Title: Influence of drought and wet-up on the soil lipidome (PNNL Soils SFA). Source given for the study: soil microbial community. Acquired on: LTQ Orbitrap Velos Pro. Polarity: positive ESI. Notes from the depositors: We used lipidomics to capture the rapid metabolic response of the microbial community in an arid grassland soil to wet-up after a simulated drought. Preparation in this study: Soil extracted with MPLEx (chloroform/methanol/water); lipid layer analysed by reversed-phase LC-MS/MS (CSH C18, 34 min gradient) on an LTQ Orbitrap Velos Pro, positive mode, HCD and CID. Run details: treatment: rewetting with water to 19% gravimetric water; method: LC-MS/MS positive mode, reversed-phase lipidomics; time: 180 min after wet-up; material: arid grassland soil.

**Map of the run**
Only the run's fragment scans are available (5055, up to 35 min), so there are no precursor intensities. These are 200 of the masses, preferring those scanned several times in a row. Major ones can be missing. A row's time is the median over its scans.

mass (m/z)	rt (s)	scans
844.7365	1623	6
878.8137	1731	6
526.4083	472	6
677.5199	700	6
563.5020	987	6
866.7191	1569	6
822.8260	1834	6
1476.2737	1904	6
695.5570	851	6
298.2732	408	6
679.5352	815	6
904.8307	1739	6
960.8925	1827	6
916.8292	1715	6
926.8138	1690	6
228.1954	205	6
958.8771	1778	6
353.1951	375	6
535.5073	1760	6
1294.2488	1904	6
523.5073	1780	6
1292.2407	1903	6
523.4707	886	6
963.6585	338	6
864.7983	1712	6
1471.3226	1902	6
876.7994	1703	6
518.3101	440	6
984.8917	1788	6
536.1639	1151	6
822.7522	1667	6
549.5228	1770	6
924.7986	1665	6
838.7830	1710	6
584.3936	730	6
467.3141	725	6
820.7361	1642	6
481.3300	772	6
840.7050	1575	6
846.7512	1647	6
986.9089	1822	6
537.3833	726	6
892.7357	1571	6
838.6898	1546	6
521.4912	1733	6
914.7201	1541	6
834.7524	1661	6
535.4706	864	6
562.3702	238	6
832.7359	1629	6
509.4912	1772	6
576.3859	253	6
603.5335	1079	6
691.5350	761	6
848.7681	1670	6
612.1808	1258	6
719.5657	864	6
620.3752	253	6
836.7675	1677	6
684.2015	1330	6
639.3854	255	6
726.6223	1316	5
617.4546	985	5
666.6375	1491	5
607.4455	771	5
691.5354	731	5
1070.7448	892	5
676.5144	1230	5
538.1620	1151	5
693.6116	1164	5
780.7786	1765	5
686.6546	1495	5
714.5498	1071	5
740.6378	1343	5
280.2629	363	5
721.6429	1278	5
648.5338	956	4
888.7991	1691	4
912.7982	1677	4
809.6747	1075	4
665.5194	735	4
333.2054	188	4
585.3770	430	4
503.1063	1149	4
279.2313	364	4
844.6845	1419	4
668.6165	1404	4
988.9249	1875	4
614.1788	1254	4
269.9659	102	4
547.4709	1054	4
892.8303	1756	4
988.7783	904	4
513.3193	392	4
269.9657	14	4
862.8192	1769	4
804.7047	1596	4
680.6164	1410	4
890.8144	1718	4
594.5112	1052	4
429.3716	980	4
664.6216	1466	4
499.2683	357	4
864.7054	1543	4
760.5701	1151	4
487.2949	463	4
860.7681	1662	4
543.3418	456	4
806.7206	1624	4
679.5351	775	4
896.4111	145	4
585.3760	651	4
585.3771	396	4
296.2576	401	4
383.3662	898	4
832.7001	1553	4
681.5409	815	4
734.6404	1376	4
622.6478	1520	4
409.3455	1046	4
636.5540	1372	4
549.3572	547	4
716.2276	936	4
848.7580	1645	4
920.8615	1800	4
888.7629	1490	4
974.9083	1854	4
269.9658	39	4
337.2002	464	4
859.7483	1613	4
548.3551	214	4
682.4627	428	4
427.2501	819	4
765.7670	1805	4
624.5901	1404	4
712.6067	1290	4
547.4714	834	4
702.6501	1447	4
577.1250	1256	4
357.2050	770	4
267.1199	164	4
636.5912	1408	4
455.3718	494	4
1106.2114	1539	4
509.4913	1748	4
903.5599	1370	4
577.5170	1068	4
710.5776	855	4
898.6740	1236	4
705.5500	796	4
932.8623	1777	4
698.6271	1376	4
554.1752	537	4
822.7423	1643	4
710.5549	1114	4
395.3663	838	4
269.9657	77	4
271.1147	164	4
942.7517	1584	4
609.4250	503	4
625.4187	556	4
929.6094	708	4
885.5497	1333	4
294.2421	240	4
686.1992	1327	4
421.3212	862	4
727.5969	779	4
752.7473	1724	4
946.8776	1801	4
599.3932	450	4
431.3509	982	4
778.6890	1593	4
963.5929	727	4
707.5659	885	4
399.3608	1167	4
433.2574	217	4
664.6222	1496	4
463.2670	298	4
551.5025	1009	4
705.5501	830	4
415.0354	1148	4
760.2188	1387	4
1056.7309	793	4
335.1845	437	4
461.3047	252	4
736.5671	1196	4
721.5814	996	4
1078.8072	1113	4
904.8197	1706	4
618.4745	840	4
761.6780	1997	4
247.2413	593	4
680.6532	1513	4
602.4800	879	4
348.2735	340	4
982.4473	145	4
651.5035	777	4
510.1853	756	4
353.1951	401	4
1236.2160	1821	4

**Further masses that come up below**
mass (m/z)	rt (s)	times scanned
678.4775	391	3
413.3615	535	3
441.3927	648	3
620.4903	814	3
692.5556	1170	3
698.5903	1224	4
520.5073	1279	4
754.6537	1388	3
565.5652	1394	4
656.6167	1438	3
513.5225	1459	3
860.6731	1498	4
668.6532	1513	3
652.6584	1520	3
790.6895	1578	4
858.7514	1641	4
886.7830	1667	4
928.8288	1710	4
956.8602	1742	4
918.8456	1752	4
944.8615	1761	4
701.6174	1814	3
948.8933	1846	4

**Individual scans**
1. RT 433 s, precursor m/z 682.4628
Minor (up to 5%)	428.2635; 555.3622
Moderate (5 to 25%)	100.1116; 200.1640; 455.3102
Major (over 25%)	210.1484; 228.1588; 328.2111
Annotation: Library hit: Enniatin A; C36H63N3O9; [M+H]+; CCC(C)C1C(=O)OC(C(C)C)C(=O)N(C)C(C(C)CC)C(=O)OC(C(C)C)C(=O)N(C)C(C(C)CC)C(=O)OC(C(C)C)C(=O)N1C. Regioisomers cannot be ruled out by MS2. Belongs to Organic acids and derivatives / Peptidomimetics.
Assigned peaks:
  100.1116 C6H14N+
  200.1640 C11H22NO2+
  210.1484 C12H20NO2+
  228.1588 C12H22NO3+
  328.2111 C17H30NO5+
  428.2635 C22H38NO7+
  455.3102 C24H43N2O6+
  555.3622 C29H51N2O8+ (loss of C7H13NO)

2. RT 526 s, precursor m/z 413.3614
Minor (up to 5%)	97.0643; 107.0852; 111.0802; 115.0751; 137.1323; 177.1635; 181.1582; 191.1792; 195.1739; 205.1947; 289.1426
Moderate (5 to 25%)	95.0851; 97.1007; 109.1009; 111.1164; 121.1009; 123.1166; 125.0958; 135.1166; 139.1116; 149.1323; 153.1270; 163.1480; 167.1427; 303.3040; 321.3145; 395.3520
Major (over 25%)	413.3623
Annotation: [M+H]+ of MG 22:1, C25H48O4.
Assigned peaks:
  95.0851 C7H11+
  97.0643 C6H9O+
  97.1007 C7H13+
  107.0852 C8H11+
  109.1009 C8H13+
  111.0802 C7H11O+
  111.1164 C8H15+
  115.0751 C6H11O2+
  121.1009 C9H13+
  123.1166 C9H15+
  125.0958 C8H13O+
  135.1166 C10H15+
  137.1323 C10H17+
  139.1116 C9H15O+
  149.1323 C11H17+
  153.1270 C10H17O+
  163.1480 C12H19+
  167.1427 C11H19O+
  177.1635 C13H21+
  181.1582 C12H21O+
  191.1792 C14H23+
  195.1739 C13H23O+
  205.1947 C15H25+
  303.3040 C22H39+
  321.3145 C22H41O+ (loss of C3H8O3)
  395.3520 C25H47O3+ (loss of H2O)
  413.3623 precursor

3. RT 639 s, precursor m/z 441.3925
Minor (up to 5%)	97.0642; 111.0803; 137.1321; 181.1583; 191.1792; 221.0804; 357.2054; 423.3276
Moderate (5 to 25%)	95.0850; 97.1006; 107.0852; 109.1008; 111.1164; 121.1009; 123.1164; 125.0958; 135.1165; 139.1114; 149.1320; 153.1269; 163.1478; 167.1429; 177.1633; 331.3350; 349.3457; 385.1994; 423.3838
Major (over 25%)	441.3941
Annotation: A weak lead: MG 24:1, C27H52O4, [M+H]+.
Assigned peaks:
  95.0850 C7H11+
  97.0642 C6H9O+
  97.1006 C7H13+
  107.0852 C8H11+
  109.1008 C8H13+
  111.0803 C7H11O+
  111.1164 C8H15+
  121.1009 C9H13+
  123.1164 C9H15+
  125.0958 C8H13O+
  135.1165 C10H15+
  137.1321 C10H17+
  139.1114 C9H15O+
  149.1320 C11H17+
  153.1269 C10H17O+
  163.1478 C12H19+
  167.1429 C11H19O+
  177.1633 C13H21+
  181.1583 C12H21O+
  191.1792 C14H23+
  331.3350 C24H43+
  349.3457 C24H45O+ (loss of C3H8O3)
  441.3941 precursor

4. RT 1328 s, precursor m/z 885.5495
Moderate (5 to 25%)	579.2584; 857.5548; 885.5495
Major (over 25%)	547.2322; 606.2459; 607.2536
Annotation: Tentatively Pheophytin-b, C=Cc1c(C)c2cc3nc(c4c5[nH]c(cc6nc(cc1[nH]2)C(C=O)=C6CC)c(C)c5C(=O)C4C(=O)OC)C(CCC(=O)OCC=C(C)CCCC(C)CCCC(C)CCCC(C)C)C3C or a related isomer (C55H72N4O6, [M+H]+). Likely class: Tetrapyrroles and derivatives.
Assigned peaks:
  547.2322 C33H31N4O4+
  579.2584 C34H35N4O5+
  606.2459 C35H34N4O6+•
  607.2536 C35H35N4O6+
  857.5548 C54H73N4O5+ (loss of CO)
  885.5495 precursor

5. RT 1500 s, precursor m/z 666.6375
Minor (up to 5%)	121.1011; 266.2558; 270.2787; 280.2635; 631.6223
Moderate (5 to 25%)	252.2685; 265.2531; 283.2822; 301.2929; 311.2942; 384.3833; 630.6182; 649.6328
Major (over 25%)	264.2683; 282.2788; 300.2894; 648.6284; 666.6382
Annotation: [M+H]+ of Cer 42:1;O3, C42H83NO4; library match, given at the level the spectrum supports. Sum composition; the individual chains are not resolved. Class: ceramide.
Assigned peaks:
  121.1011 C9H13+
  252.2685 C17H34N+
  264.2683 C18H34N+
  270.2787 C17H36NO+
  280.2635 C18H34NO+
  282.2788 C18H36NO+
  300.2894 C18H38NO2+
  384.3833 C24H50NO2+
  630.6182 C42H80NO2+ (loss of 2 H2O)
  648.6284 C42H82NO3+ (loss of H2O)
  666.6382 precursor

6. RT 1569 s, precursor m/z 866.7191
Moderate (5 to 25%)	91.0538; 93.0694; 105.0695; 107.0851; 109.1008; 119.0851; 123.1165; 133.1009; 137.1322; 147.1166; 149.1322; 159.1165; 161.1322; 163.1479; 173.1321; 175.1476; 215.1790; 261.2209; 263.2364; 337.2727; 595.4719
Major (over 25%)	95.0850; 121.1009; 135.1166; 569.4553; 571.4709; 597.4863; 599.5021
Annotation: [M+NH4]+ of TG 52:7, C55H92O6 (rule-based lipid annotation).
Assigned peaks:
  91.0538 C7H7+
  93.0694 C7H9+
  95.0850 C7H11+
  105.0695 C8H9+
  107.0851 C8H11+
  109.1008 C8H13+
  119.0851 C9H11+
  121.1009 C9H13+
  123.1165 C9H15+
  133.1009 C10H13+
  135.1166 C10H15+
  137.1322 C10H17+
  147.1166 C11H15+
  149.1322 C11H17+
  159.1165 C12H15+
  161.1322 C12H17+
  163.1479 C12H19+
  173.1321 C13H17+
  175.1476 C13H19+
  215.1790 C16H23+
  261.2209 C18H29O+
  263.2364 C18H31O+
  337.2727 C21H37O3+
  569.4553 C37H61O4+
  571.4709 C37H63O4+
  595.4719 C39H63O4+
  597.4863 C39H65O4+
  599.5021 C39H67O4+

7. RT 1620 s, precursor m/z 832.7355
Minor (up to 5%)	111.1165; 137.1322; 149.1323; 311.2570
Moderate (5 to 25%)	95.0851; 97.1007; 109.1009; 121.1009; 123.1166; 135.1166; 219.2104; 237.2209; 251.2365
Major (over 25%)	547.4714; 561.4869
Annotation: Level 3: TG 49:3 | C52H94O6 | [M+NH4]+.
Assigned peaks:
  95.0851 C7H11+
  97.1007 C7H13+
  109.1009 C8H13+
  111.1165 C8H15+
  121.1009 C9H13+
  123.1166 C9H15+
  135.1166 C10H15+
  137.1322 C10H17+
  149.1323 C11H17+
  219.2104 C16H27+
  237.2209 C16H29O+
  251.2365 C17H31O+
  547.4714 C35H63O4+
  561.4869 C36H65O4+

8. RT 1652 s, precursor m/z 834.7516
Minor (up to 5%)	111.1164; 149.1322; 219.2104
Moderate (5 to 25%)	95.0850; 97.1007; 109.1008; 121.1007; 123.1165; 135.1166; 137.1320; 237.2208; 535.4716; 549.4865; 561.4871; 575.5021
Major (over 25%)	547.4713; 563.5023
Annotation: Lipid: TG 49:2 (C52H96O6, [M+NH4]+). Sum composition; the individual chains are not resolved.
Assigned peaks:
  95.0850 C7H11+
  97.1007 C7H13+
  109.1008 C8H13+
  121.1007 C9H13+
  123.1165 C9H15+
  135.1166 C10H15+
  137.1320 C10H17+
  219.2104 C16H27+
  237.2208 C16H29O+
  535.4716 C34H63O4+
  547.4713 C35H63O4+
  549.4865 C35H65O4+
  561.4871 C36H65O4+
  563.5023 C36H67O4+
  575.5021 C37H67O4+

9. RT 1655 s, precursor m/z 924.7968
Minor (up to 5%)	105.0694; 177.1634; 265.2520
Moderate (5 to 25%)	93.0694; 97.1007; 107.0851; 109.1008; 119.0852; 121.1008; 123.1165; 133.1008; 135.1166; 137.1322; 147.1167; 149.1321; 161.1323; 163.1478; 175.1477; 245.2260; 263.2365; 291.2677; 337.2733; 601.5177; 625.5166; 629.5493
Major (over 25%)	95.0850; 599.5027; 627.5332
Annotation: triacylglycerol; TG 56:6; C59H102O6; [M+NH4]+. Sum composition; the individual chains are not resolved.
Assigned peaks:
  93.0694 C7H9+
  95.0850 C7H11+
  97.1007 C7H13+
  105.0694 C8H9+
  107.0851 C8H11+
  109.1008 C8H13+
  119.0852 C9H11+
  121.1008 C9H13+
  123.1165 C9H15+
  133.1008 C10H13+
  135.1166 C10H15+
  137.1322 C10H17+
  147.1167 C11H15+
  149.1321 C11H17+
  161.1323 C12H17+
  163.1478 C12H19+
  175.1477 C13H19+
  177.1634 C13H21+
  245.2260 C18H29+
  263.2365 C18H31O+
  265.2520 C18H33O+
  291.2677 C20H35O+
  337.2733 C21H37O3+
  599.5027 C39H67O4+
  601.5177 C39H69O4+
  625.5166 C41H69O4+
  627.5332 C41H71O4+
  629.5493 C41H73O4+

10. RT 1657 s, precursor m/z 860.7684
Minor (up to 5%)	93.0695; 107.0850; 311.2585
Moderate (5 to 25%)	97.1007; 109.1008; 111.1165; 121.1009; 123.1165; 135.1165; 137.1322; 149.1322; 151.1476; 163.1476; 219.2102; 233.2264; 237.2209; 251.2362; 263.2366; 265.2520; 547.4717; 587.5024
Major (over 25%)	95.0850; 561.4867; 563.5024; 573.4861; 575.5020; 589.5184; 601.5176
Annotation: Lipid: TG 51:3 (C54H98O6, [M+NH4]+). Sum composition; the individual chains are not resolved.
Assigned peaks:
  93.0695 C7H9+
  95.0850 C7H11+
  97.1007 C7H13+
  107.0850 C8H11+
  109.1008 C8H13+
  111.1165 C8H15+
  121.1009 C9H13+
  123.1165 C9H15+
  135.1165 C10H15+
  137.1322 C10H17+
  149.1322 C11H17+
  151.1476 C11H19+
  163.1476 C12H19+
  219.2102 C16H27+
  233.2264 C17H29+
  237.2209 C16H29O+
  251.2362 C17H31O+
  263.2366 C18H31O+
  265.2520 C18H33O+
  311.2585 C19H35O3+
  547.4717 C35H63O4+
  561.4867 C36H65O4+
  563.5024 C36H67O4+
  573.4861 C37H65O4+
  575.5020 C37H67O4+
  587.5024 C38H67O4+
  589.5184 C38H69O4+
  601.5176 C39H69O4+

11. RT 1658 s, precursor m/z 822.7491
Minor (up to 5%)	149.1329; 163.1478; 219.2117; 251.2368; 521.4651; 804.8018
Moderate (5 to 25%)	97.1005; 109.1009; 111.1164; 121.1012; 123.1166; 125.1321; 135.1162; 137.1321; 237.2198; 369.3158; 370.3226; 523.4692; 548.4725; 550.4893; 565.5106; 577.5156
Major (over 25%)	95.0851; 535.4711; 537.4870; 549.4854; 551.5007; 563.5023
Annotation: Lipid: TG 48:1 (C51H96O6, [M+NH4]+).
Assigned peaks:
  95.0851 C7H11+
  97.1005 C7H13+
  109.1009 C8H13+
  111.1164 C8H15+
  121.1012 C9H13+
  123.1166 C9H15+
  125.1321 C9H17+
  135.1162 C10H15+
  137.1321 C10H17+
  149.1329 C11H17+
  163.1478 C12H19+
  237.2198 C16H29O+
  251.2368 C17H31O+
  523.4692 C33H63O4+
  535.4711 C34H63O4+
  537.4870 C34H65O4+
  549.4854 C35H65O4+
  551.5007 C35H67O4+
  563.5023 C36H67O4+
  577.5156 C37H69O4+

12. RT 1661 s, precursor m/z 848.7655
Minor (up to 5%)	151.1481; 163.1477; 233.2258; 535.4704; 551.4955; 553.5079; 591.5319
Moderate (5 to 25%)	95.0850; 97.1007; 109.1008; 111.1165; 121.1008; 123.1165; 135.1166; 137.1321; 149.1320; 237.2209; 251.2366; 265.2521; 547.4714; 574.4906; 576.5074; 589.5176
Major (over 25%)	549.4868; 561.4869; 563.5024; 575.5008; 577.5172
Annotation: triacylglycerol; TG 50:2; C53H98O6; [M+NH4]+.
Assigned peaks:
  95.0850 C7H11+
  97.1007 C7H13+
  109.1008 C8H13+
  111.1165 C8H15+
  121.1008 C9H13+
  123.1165 C9H15+
  135.1166 C10H15+
  137.1321 C10H17+
  149.1320 C11H17+
  151.1481 C11H19+
  163.1477 C12H19+
  233.2258 C17H29+
  237.2209 C16H29O+
  251.2366 C17H31O+
  265.2521 C18H33O+
  535.4704 C34H63O4+
  547.4714 C35H63O4+
  549.4868 C35H65O4+
  561.4869 C36H65O4+
  563.5024 C36H67O4+
  575.5008 C37H67O4+
  577.5172 C37H69O4+
  589.5176 C38H69O4+

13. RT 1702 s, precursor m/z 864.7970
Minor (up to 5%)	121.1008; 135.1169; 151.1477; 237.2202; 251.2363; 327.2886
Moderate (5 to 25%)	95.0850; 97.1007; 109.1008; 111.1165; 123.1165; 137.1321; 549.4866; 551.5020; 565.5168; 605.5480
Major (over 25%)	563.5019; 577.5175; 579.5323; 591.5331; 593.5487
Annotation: [M+NH4]+ of TG 51:1, C54H102O6 (rule-based lipid annotation). Sum composition; the individual chains are not resolved.
Assigned peaks:
  95.0850 C7H11+
  97.1007 C7H13+
  109.1008 C8H13+
  111.1165 C8H15+
  123.1165 C9H15+
  135.1169 C10H15+
  137.1321 C10H17+
  251.2363 C17H31O+
  549.4866 C35H65O4+
  551.5020 C35H67O4+
  563.5019 C36H67O4+
  565.5168 C36H69O4+
  577.5175 C37H69O4+
  579.5323 C37H71O4+
  591.5331 C38H71O4+
  593.5487 C38H73O4+
  605.5480 C39H73O4+

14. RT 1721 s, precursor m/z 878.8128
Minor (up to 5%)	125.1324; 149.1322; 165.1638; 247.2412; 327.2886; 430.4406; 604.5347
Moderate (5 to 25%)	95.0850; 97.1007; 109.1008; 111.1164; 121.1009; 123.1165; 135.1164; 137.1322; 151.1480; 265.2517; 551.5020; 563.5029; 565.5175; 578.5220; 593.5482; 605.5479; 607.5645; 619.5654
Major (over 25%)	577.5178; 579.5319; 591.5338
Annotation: triacylglycerol; TG 52:1; C55H104O6; [M+NH4]+.
Assigned peaks:
  95.0850 C7H11+
  97.1007 C7H13+
  109.1008 C8H13+
  111.1164 C8H15+
  121.1009 C9H13+
  123.1165 C9H15+
  135.1164 C10H15+
  137.1322 C10H17+
  151.1480 C11H19+
  265.2517 C18H33O+
  327.2886 C20H39O3+
  551.5020 C35H67O4+
  563.5029 C36H67O4+
  565.5175 C36H69O4+
  577.5178 C37H69O4+
  579.5319 C37H71O4+
  591.5338 C38H71O4+
  593.5482 C38H73O4+
  605.5479 C39H73O4+
  607.5645 C39H75O4+
  619.5654 C40H75O4+

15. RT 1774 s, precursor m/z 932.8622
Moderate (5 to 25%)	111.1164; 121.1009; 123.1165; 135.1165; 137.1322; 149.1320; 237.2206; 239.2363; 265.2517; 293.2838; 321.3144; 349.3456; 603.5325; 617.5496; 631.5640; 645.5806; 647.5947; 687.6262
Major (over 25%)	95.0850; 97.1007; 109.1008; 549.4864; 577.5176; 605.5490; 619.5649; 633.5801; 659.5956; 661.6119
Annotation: Lipid: TG 56:2 (C59H110O6, [M+NH4]+).
Assigned peaks:
  95.0850 C7H11+
  97.1007 C7H13+
  109.1008 C8H13+
  111.1164 C8H15+
  121.1009 C9H13+
  123.1165 C9H15+
  135.1165 C10H15+
  137.1322 C10H17+
  149.1320 C11H17+
  237.2206 C16H29O+
  239.2363 C16H31O+
  265.2517 C18H33O+
  293.2838 C20H37O+
  321.3144 C22H41O+
  349.3456 C24H45O+
  549.4864 C35H65O4+
  577.5176 C37H69O4+
  603.5325 C39H71O4+
  605.5490 C39H73O4+
  617.5496 C40H73O4+
  619.5649 C40H75O4+
  631.5640 C41H75O4+
  633.5801 C41H77O4+
  645.5806 C42H77O4+
  647.5947 C42H79O4+
  659.5956 C43H79O4+
  661.6119 C43H81O4+
  687.6262 C45H83O4+

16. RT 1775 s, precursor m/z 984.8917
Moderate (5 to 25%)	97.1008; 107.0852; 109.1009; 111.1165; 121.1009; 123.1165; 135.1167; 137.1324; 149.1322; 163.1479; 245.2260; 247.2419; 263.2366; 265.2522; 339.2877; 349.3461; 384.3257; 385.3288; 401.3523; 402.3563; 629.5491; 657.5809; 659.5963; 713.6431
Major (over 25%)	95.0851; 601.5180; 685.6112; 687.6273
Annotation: Level 3: TG 60:4 | C63H114O6 | [M+NH4]+.
Assigned peaks:
  95.0851 C7H11+
  97.1008 C7H13+
  107.0852 C8H11+
  109.1009 C8H13+
  111.1165 C8H15+
  121.1009 C9H13+
  123.1165 C9H15+
  135.1167 C10H15+
  137.1324 C10H17+
  149.1322 C11H17+
  163.1479 C12H19+
  245.2260 C18H29+
  247.2419 C18H31+
  263.2366 C18H31O+
  265.2522 C18H33O+
  339.2877 C21H39O3+
  349.3461 C24H45O+
  384.3257 C26H42NO+
  385.3288 C23H45O4+
  402.3563 C23H48NO4+
  601.5180 C39H69O4+
  629.5491 C41H73O4+
  657.5809 C43H77O4+
  659.5963 C43H79O4+
  685.6112 C45H81O4+
  687.6273 C45H83O4+
  713.6431 C47H85O4+

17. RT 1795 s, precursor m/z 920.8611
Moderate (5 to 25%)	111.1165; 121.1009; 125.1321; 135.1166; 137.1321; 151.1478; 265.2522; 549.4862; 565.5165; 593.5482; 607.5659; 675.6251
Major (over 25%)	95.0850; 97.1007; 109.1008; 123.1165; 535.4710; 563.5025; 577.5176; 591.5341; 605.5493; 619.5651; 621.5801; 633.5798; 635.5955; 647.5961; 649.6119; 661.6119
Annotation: Lipid: TG 55:1 (C58H110O6, [M+NH4]+). Sum composition; the individual chains are not resolved.
Assigned peaks:
  95.0850 C7H11+
  97.1007 C7H13+
  109.1008 C8H13+
  111.1165 C8H15+
  121.1009 C9H13+
  123.1165 C9H15+
  125.1321 C9H17+
  135.1166 C10H15+
  137.1321 C10H17+
  151.1478 C11H19+
  265.2522 C18H33O+
  535.4710 C34H63O4+
  549.4862 C35H65O4+
  563.5025 C36H67O4+
  565.5165 C36H69O4+
  577.5176 C37H69O4+
  591.5341 C38H71O4+
  593.5482 C38H73O4+
  605.5493 C39H73O4+
  607.5659 C39H75O4+
  619.5651 C40H75O4+
  621.5801 C40H77O4+
  633.5798 C41H77O4+
  635.5955 C41H79O4+
  647.5961 C42H79O4+
  649.6119 C42H81O4+
  661.6119 C43H81O4+
  675.6251 C44H83O4+

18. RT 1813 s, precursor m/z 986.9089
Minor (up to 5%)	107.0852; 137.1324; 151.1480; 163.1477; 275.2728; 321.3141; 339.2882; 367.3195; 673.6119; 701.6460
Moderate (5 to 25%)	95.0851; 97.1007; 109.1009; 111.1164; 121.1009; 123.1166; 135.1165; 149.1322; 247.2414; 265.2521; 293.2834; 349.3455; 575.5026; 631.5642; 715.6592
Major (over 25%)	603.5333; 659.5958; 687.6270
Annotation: triacylglycerol; TG 60:3; C63H116O6; [M+NH4]+.
Assigned peaks:
  95.0851 C7H11+
  97.1007 C7H13+
  109.1009 C8H13+
  111.1164 C8H15+
  121.1009 C9H13+
  123.1166 C9H15+
  135.1165 C10H15+
  137.1324 C10H17+
  149.1322 C11H17+
  247.2414 C18H31+
  265.2521 C18H33O+
  293.2834 C20H37O+
  349.3455 C24H45O+
  575.5026 C37H67O4+
  603.5333 C39H71O4+
  631.5642 C41H75O4+
  659.5958 C43H79O4+
  687.6270 C45H83O4+
  715.6592 C47H87O4+

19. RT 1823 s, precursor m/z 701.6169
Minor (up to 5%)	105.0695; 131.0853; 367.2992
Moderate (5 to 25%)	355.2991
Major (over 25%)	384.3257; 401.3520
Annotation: Tentatively CCCCCCC(O)CCCCCCCCCCC(=O)NCc1cccc(CNC(=O)CCCCCCCCCCC(O)CCCCCC)c1 or a related isomer (C44H80N2O4, [M+H]+). Likely class: Fatty Acyls.
Assigned peaks:
  355.2991 C25H39O+
  384.3257 C26H42NO+
  401.3520 C26H45N2O+

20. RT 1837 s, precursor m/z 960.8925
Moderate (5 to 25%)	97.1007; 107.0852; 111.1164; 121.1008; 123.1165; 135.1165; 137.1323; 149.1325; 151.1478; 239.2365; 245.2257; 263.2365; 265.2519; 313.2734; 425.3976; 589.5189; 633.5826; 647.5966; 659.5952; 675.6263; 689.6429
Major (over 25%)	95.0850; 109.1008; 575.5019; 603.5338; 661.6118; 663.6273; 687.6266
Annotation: Lipid: TG 58:2 (C61H114O6, [M+NH4]+). Only the total of carbons and double bonds is known.
Assigned peaks:
  95.0850 C7H11+
  97.1007 C7H13+
  107.0852 C8H11+
  109.1008 C8H13+
  111.1164 C8H15+
  121.1008 C9H13+
  123.1165 C9H15+
  135.1165 C10H15+
  137.1323 C10H17+
  149.1325 C11H17+
  151.1478 C11H19+
  239.2365 C16H31O+
  245.2257 C18H29+
  263.2365 C18H31O+
  265.2519 C18H33O+
  313.2734 C19H37O3+
  425.3976 C27H53O3+
  575.5019 C37H67O4+
  589.5189 C38H69O4+
  603.5338 C39H71O4+
  647.5966 C42H79O4+
  659.5952 C43H79O4+
  661.6118 C43H81O4+
  663.6273 C43H83O4+
  675.6263 C44H83O4+
  687.6266 C45H83O4+
  689.6429 C45H85O4+

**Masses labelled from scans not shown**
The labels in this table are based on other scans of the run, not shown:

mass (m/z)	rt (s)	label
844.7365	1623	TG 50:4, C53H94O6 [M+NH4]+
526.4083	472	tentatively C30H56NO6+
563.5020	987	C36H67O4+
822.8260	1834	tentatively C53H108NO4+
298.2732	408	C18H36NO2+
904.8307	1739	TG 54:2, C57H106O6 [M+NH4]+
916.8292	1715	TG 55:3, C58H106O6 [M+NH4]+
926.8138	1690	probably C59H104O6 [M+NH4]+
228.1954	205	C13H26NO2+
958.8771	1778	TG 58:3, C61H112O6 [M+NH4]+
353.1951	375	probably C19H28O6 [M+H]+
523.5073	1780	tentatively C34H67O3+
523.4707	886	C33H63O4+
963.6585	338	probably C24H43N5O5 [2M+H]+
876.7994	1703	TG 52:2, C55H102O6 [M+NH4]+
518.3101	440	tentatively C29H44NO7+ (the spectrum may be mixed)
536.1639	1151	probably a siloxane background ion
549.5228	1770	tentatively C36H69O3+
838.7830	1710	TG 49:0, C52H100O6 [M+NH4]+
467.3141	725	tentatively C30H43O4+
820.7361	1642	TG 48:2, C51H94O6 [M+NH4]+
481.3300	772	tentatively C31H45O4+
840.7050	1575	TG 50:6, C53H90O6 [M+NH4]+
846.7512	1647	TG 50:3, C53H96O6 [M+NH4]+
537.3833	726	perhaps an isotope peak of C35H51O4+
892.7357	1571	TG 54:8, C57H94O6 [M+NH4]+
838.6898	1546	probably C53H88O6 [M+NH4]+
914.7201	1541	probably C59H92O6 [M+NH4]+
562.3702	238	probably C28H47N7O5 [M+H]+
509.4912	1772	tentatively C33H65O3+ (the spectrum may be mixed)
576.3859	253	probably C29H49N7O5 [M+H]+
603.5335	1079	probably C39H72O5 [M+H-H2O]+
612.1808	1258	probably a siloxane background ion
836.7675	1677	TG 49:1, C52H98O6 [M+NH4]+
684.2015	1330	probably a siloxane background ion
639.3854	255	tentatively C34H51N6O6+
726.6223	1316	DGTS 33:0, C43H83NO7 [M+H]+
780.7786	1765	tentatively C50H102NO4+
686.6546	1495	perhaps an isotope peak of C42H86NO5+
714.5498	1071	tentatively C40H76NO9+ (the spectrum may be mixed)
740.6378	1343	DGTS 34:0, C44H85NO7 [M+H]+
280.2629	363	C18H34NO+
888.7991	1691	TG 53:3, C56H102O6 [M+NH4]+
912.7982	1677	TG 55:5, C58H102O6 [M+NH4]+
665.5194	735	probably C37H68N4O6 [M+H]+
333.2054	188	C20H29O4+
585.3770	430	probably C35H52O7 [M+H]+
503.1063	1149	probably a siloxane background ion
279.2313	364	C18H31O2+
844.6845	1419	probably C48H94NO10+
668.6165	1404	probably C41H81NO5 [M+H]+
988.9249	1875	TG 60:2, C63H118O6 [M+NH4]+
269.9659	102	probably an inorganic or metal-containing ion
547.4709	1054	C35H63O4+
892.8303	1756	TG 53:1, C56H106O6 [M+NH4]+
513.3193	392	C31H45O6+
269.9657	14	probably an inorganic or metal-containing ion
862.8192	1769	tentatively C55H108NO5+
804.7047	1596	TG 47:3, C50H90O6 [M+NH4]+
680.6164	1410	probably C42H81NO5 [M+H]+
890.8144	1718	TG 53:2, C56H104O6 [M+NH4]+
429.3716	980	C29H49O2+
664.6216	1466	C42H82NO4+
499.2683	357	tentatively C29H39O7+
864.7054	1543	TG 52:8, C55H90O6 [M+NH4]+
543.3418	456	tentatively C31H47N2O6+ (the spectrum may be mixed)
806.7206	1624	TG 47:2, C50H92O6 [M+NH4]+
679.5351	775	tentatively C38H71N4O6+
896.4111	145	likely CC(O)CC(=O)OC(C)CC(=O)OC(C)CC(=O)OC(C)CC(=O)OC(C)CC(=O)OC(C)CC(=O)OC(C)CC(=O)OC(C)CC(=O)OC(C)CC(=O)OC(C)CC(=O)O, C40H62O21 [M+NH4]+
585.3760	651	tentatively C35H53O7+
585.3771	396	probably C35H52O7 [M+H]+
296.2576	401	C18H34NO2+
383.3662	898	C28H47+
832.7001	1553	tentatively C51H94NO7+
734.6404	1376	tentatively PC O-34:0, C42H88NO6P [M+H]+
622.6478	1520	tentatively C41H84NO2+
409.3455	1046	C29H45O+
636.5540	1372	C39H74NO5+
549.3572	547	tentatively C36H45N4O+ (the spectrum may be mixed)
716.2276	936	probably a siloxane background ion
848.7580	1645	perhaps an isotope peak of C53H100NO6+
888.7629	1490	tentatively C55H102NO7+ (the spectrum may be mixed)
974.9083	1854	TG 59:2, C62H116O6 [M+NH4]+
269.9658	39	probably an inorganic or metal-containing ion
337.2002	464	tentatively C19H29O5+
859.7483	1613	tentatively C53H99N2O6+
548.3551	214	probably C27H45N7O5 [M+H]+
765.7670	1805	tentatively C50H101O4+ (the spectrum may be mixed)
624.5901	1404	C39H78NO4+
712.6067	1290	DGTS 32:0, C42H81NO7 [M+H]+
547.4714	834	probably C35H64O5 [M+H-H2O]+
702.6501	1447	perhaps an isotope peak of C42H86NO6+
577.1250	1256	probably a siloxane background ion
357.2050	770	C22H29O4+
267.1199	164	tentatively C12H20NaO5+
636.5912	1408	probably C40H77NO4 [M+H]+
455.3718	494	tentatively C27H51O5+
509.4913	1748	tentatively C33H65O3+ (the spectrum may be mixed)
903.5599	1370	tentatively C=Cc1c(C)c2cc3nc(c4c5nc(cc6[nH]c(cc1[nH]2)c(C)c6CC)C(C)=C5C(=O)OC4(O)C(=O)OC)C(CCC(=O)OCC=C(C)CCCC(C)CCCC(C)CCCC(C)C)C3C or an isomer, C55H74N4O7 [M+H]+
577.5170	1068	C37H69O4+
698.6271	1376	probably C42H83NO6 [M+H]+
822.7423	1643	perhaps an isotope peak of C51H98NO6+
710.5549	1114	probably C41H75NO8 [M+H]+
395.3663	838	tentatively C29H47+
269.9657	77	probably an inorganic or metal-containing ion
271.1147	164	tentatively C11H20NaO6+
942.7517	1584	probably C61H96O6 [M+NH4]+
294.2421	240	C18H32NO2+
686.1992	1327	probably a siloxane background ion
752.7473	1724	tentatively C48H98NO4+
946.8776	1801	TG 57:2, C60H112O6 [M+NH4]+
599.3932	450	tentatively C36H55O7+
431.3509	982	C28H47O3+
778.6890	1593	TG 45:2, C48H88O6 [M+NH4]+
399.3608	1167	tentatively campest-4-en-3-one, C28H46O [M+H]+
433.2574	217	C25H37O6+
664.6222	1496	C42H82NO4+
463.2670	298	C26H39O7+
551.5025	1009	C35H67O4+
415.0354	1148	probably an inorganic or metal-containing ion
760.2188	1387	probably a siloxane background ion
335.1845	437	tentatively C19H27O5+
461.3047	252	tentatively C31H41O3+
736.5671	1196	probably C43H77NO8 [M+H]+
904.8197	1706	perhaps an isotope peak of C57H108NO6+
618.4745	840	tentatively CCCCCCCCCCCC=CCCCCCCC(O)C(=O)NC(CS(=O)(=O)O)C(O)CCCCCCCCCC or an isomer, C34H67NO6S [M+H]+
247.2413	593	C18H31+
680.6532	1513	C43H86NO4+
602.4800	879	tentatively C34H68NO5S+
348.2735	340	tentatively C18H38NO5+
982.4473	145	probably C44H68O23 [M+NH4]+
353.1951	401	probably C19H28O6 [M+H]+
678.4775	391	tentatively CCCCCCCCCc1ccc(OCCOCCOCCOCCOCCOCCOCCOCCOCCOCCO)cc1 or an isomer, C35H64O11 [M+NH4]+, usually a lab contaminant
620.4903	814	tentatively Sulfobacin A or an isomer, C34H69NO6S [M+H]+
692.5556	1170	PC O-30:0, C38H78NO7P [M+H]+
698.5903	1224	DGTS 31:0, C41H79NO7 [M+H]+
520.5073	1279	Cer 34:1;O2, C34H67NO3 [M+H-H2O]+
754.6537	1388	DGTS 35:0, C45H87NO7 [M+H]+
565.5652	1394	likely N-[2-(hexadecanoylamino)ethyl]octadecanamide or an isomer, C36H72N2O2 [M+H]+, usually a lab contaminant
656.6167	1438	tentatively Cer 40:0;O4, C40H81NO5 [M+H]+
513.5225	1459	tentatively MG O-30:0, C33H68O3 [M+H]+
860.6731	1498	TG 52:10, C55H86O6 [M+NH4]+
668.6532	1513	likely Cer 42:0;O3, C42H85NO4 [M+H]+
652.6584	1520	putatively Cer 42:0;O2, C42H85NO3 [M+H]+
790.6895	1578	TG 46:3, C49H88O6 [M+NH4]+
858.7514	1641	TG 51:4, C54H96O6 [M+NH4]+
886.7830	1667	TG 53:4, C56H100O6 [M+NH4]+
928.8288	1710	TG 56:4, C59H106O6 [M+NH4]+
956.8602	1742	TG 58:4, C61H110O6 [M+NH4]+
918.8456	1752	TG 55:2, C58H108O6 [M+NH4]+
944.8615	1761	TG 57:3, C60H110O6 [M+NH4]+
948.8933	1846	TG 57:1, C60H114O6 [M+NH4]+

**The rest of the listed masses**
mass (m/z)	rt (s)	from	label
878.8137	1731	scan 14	TG 52:1, C55H104O6 [M+NH4]+
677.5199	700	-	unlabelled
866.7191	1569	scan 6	TG 52:7, C55H92O6 [M+NH4]+
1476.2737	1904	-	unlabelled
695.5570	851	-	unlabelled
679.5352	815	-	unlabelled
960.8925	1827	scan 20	TG 58:2, C61H114O6 [M+NH4]+
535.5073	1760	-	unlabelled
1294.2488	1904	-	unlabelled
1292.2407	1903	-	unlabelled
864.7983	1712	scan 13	TG 51:1, C54H102O6 [M+NH4]+
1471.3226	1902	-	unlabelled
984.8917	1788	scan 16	TG 60:4, C63H114O6 [M+NH4]+
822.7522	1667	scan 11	TG 48:1, C51H96O6 [M+NH4]+
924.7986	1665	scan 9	TG 56:6, C59H102O6 [M+NH4]+
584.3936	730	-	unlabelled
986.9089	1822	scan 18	TG 60:3, C63H116O6 [M+NH4]+
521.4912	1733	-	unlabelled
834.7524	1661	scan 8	TG 49:2, C52H96O6 [M+NH4]+
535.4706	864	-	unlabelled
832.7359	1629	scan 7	TG 49:3, C52H94O6 [M+NH4]+
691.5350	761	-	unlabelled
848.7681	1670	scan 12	TG 50:2, C53H98O6 [M+NH4]+
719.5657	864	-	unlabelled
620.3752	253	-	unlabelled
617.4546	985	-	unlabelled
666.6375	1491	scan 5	putatively Cer 42:1;O3, C42H83NO4 [M+H]+
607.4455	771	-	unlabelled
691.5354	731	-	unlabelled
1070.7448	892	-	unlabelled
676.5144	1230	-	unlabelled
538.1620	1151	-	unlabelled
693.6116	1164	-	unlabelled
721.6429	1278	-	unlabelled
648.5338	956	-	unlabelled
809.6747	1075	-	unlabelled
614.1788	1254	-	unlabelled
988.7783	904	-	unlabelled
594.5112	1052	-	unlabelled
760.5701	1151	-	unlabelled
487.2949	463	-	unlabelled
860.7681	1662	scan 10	TG 51:3, C54H98O6 [M+NH4]+
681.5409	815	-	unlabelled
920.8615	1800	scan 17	TG 55:1, C58H110O6 [M+NH4]+
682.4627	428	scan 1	putatively Enniatin A or an isomer, C36H63N3O9 [M+H]+
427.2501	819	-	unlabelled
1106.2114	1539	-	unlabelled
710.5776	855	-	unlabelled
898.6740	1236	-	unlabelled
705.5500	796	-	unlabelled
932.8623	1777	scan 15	TG 56:2, C59H110O6 [M+NH4]+
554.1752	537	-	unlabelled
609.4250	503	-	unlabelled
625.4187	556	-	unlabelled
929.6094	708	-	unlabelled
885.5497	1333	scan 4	tentatively Pheophytin-b or an isomer, C55H72N4O6 [M+H]+
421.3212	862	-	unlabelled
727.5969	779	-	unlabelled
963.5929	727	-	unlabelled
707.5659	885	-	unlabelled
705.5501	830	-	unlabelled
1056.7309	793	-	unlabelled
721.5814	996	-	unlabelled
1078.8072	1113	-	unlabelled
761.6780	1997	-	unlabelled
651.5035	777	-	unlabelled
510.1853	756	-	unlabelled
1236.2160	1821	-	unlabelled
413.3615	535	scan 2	MG 22:1, C25H48O4 [M+H]+
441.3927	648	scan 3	tentatively MG 24:1, C27H52O4 [M+H]+
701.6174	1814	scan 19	tentatively CCCCCCC(O)CCCCCCCCCCC(=O)NCc1cccc(CNC(=O)CCCCCCCCCCC(O)CCCCCC)c1 or an isomer, C44H80N2O4 [M+H]+, usually a lab contaminant

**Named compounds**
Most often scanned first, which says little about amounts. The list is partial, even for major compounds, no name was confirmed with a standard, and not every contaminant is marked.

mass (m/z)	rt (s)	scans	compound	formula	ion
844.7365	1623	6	TG 50:4	C53H94O6	[M+NH4]+
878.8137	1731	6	TG 52:1	C55H104O6	[M+NH4]+
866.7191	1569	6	TG 52:7	C55H92O6	[M+NH4]+
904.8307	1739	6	TG 54:2	C57H106O6	[M+NH4]+
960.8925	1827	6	TG 58:2	C61H114O6	[M+NH4]+
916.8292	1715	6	TG 55:3	C58H106O6	[M+NH4]+
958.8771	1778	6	TG 58:3	C61H112O6	[M+NH4]+
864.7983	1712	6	TG 51:1	C54H102O6	[M+NH4]+
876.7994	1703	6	TG 52:2	C55H102O6	[M+NH4]+
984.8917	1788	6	TG 60:4	C63H114O6	[M+NH4]+
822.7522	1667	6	TG 48:1	C51H96O6	[M+NH4]+
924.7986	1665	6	TG 56:6	C59H102O6	[M+NH4]+
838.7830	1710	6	TG 49:0	C52H100O6	[M+NH4]+
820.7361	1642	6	TG 48:2	C51H94O6	[M+NH4]+
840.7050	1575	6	TG 50:6	C53H90O6	[M+NH4]+
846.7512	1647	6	TG 50:3	C53H96O6	[M+NH4]+
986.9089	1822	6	TG 60:3	C63H116O6	[M+NH4]+
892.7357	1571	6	TG 54:8	C57H94O6	[M+NH4]+
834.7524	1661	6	TG 49:2	C52H96O6	[M+NH4]+
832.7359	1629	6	TG 49:3	C52H94O6	[M+NH4]+
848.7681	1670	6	TG 50:2	C53H98O6	[M+NH4]+
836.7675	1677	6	TG 49:1	C52H98O6	[M+NH4]+
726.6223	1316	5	DGTS 33:0	C43H83NO7	[M+H]+
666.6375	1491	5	putatively Cer 42:1;O3	C42H83NO4	[M+H]+
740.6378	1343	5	DGTS 34:0	C44H85NO7	[M+H]+
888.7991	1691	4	TG 53:3	C56H102O6	[M+NH4]+
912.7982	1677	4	TG 55:5	C58H102O6	[M+NH4]+
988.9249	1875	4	TG 60:2	C63H118O6	[M+NH4]+
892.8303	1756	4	TG 53:1	C56H106O6	[M+NH4]+
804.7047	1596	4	TG 47:3	C50H90O6	[M+NH4]+
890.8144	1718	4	TG 53:2	C56H104O6	[M+NH4]+
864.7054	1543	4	TG 52:8	C55H90O6	[M+NH4]+
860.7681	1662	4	TG 51:3	C54H98O6	[M+NH4]+
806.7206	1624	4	TG 47:2	C50H92O6	[M+NH4]+
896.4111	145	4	likely CC(O)CC(=O)OC(C)CC(=O)OC(C)CC(=O)OC(C)CC(=O)OC(C)CC(=O)OC(C)CC(=O)OC(C)CC(=O)OC(C)CC(=O)OC(C)CC(=O)OC(C)CC(=O)O	C40H62O21	[M+NH4]+
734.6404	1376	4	tentatively PC O-34:0	C42H88NO6P	[M+H]+
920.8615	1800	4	TG 55:1	C58H110O6	[M+NH4]+
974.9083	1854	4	TG 59:2	C62H116O6	[M+NH4]+
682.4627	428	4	putatively Enniatin A or an isomer	C36H63N3O9	[M+H]+
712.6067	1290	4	DGTS 32:0	C42H81NO7	[M+H]+
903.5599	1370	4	tentatively C=Cc1c(C)c2cc3nc(c4c5nc(cc6[nH]c(cc1[nH]2)c(C)c6CC)C(C)=C5C(=O)OC4(O)C(=O)OC)C(CCC(=O)OCC=C(C)CCCC(C)CCCC(C)CCCC(C)C)C3C or an isomer	C55H74N4O7	[M+H]+
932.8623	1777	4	TG 56:2	C59H110O6	[M+NH4]+
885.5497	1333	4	tentatively Pheophytin-b or an isomer	C55H72N4O6	[M+H]+
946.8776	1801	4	TG 57:2	C60H112O6	[M+NH4]+
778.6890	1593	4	TG 45:2	C48H88O6	[M+NH4]+
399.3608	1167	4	tentatively campest-4-en-3-one	C28H46O	[M+H]+
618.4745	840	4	tentatively CCCCCCCCCCCC=CCCCCCCC(O)C(=O)NC(CS(=O)(=O)O)C(O)CCCCCCCCCC or an isomer	C34H67NO6S	[M+H]+
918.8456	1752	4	TG 55:2	C58H108O6	[M+NH4]+
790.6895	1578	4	TG 46:3	C49H88O6	[M+NH4]+
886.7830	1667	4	TG 53:4	C56H100O6	[M+NH4]+
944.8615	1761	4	TG 57:3	C60H110O6	[M+NH4]+
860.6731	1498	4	TG 52:10	C55H86O6	[M+NH4]+
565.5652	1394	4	likely N-[2-(hexadecanoylamino)ethyl]octadecanamide or an isomer, usually a lab contaminant	C36H72N2O2	[M+H]+
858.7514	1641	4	TG 51:4	C54H96O6	[M+NH4]+
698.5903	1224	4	DGTS 31:0	C41H79NO7	[M+H]+
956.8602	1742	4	TG 58:4	C61H110O6	[M+NH4]+
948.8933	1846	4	TG 57:1	C60H114O6	[M+NH4]+
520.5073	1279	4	Cer 34:1;O2	C34H67NO3	[M+H-H2O]+
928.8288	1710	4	TG 56:4	C59H106O6	[M+NH4]+
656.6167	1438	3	tentatively Cer 40:0;O4	C40H81NO5	[M+H]+
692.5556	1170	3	PC O-30:0	C38H78NO7P	[M+H]+
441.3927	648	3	tentatively MG 24:1	C27H52O4	[M+H]+
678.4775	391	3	tentatively CCCCCCCCCc1ccc(OCCOCCOCCOCCOCCOCCOCCOCCOCCOCCO)cc1 or an isomer, usually a lab contaminant	C35H64O11	[M+NH4]+
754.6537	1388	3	DGTS 35:0	C45H87NO7	[M+H]+
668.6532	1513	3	likely Cer 42:0;O3	C42H85NO4	[M+H]+
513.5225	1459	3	tentatively MG O-30:0	C33H68O3	[M+H]+
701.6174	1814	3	tentatively CCCCCCC(O)CCCCCCCCCCC(=O)NCc1cccc(CNC(=O)CCCCCCCCCCC(O)CCCCCC)c1 or an isomer, usually a lab contaminant	C44H80N2O4	[M+H]+
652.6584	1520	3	putatively Cer 42:0;O2	C42H85NO3	[M+H]+
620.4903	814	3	tentatively Sulfobacin A or an isomer	C34H69NO6S	[M+H]+
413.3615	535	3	MG 22:1	C25H48O4	[M+H]+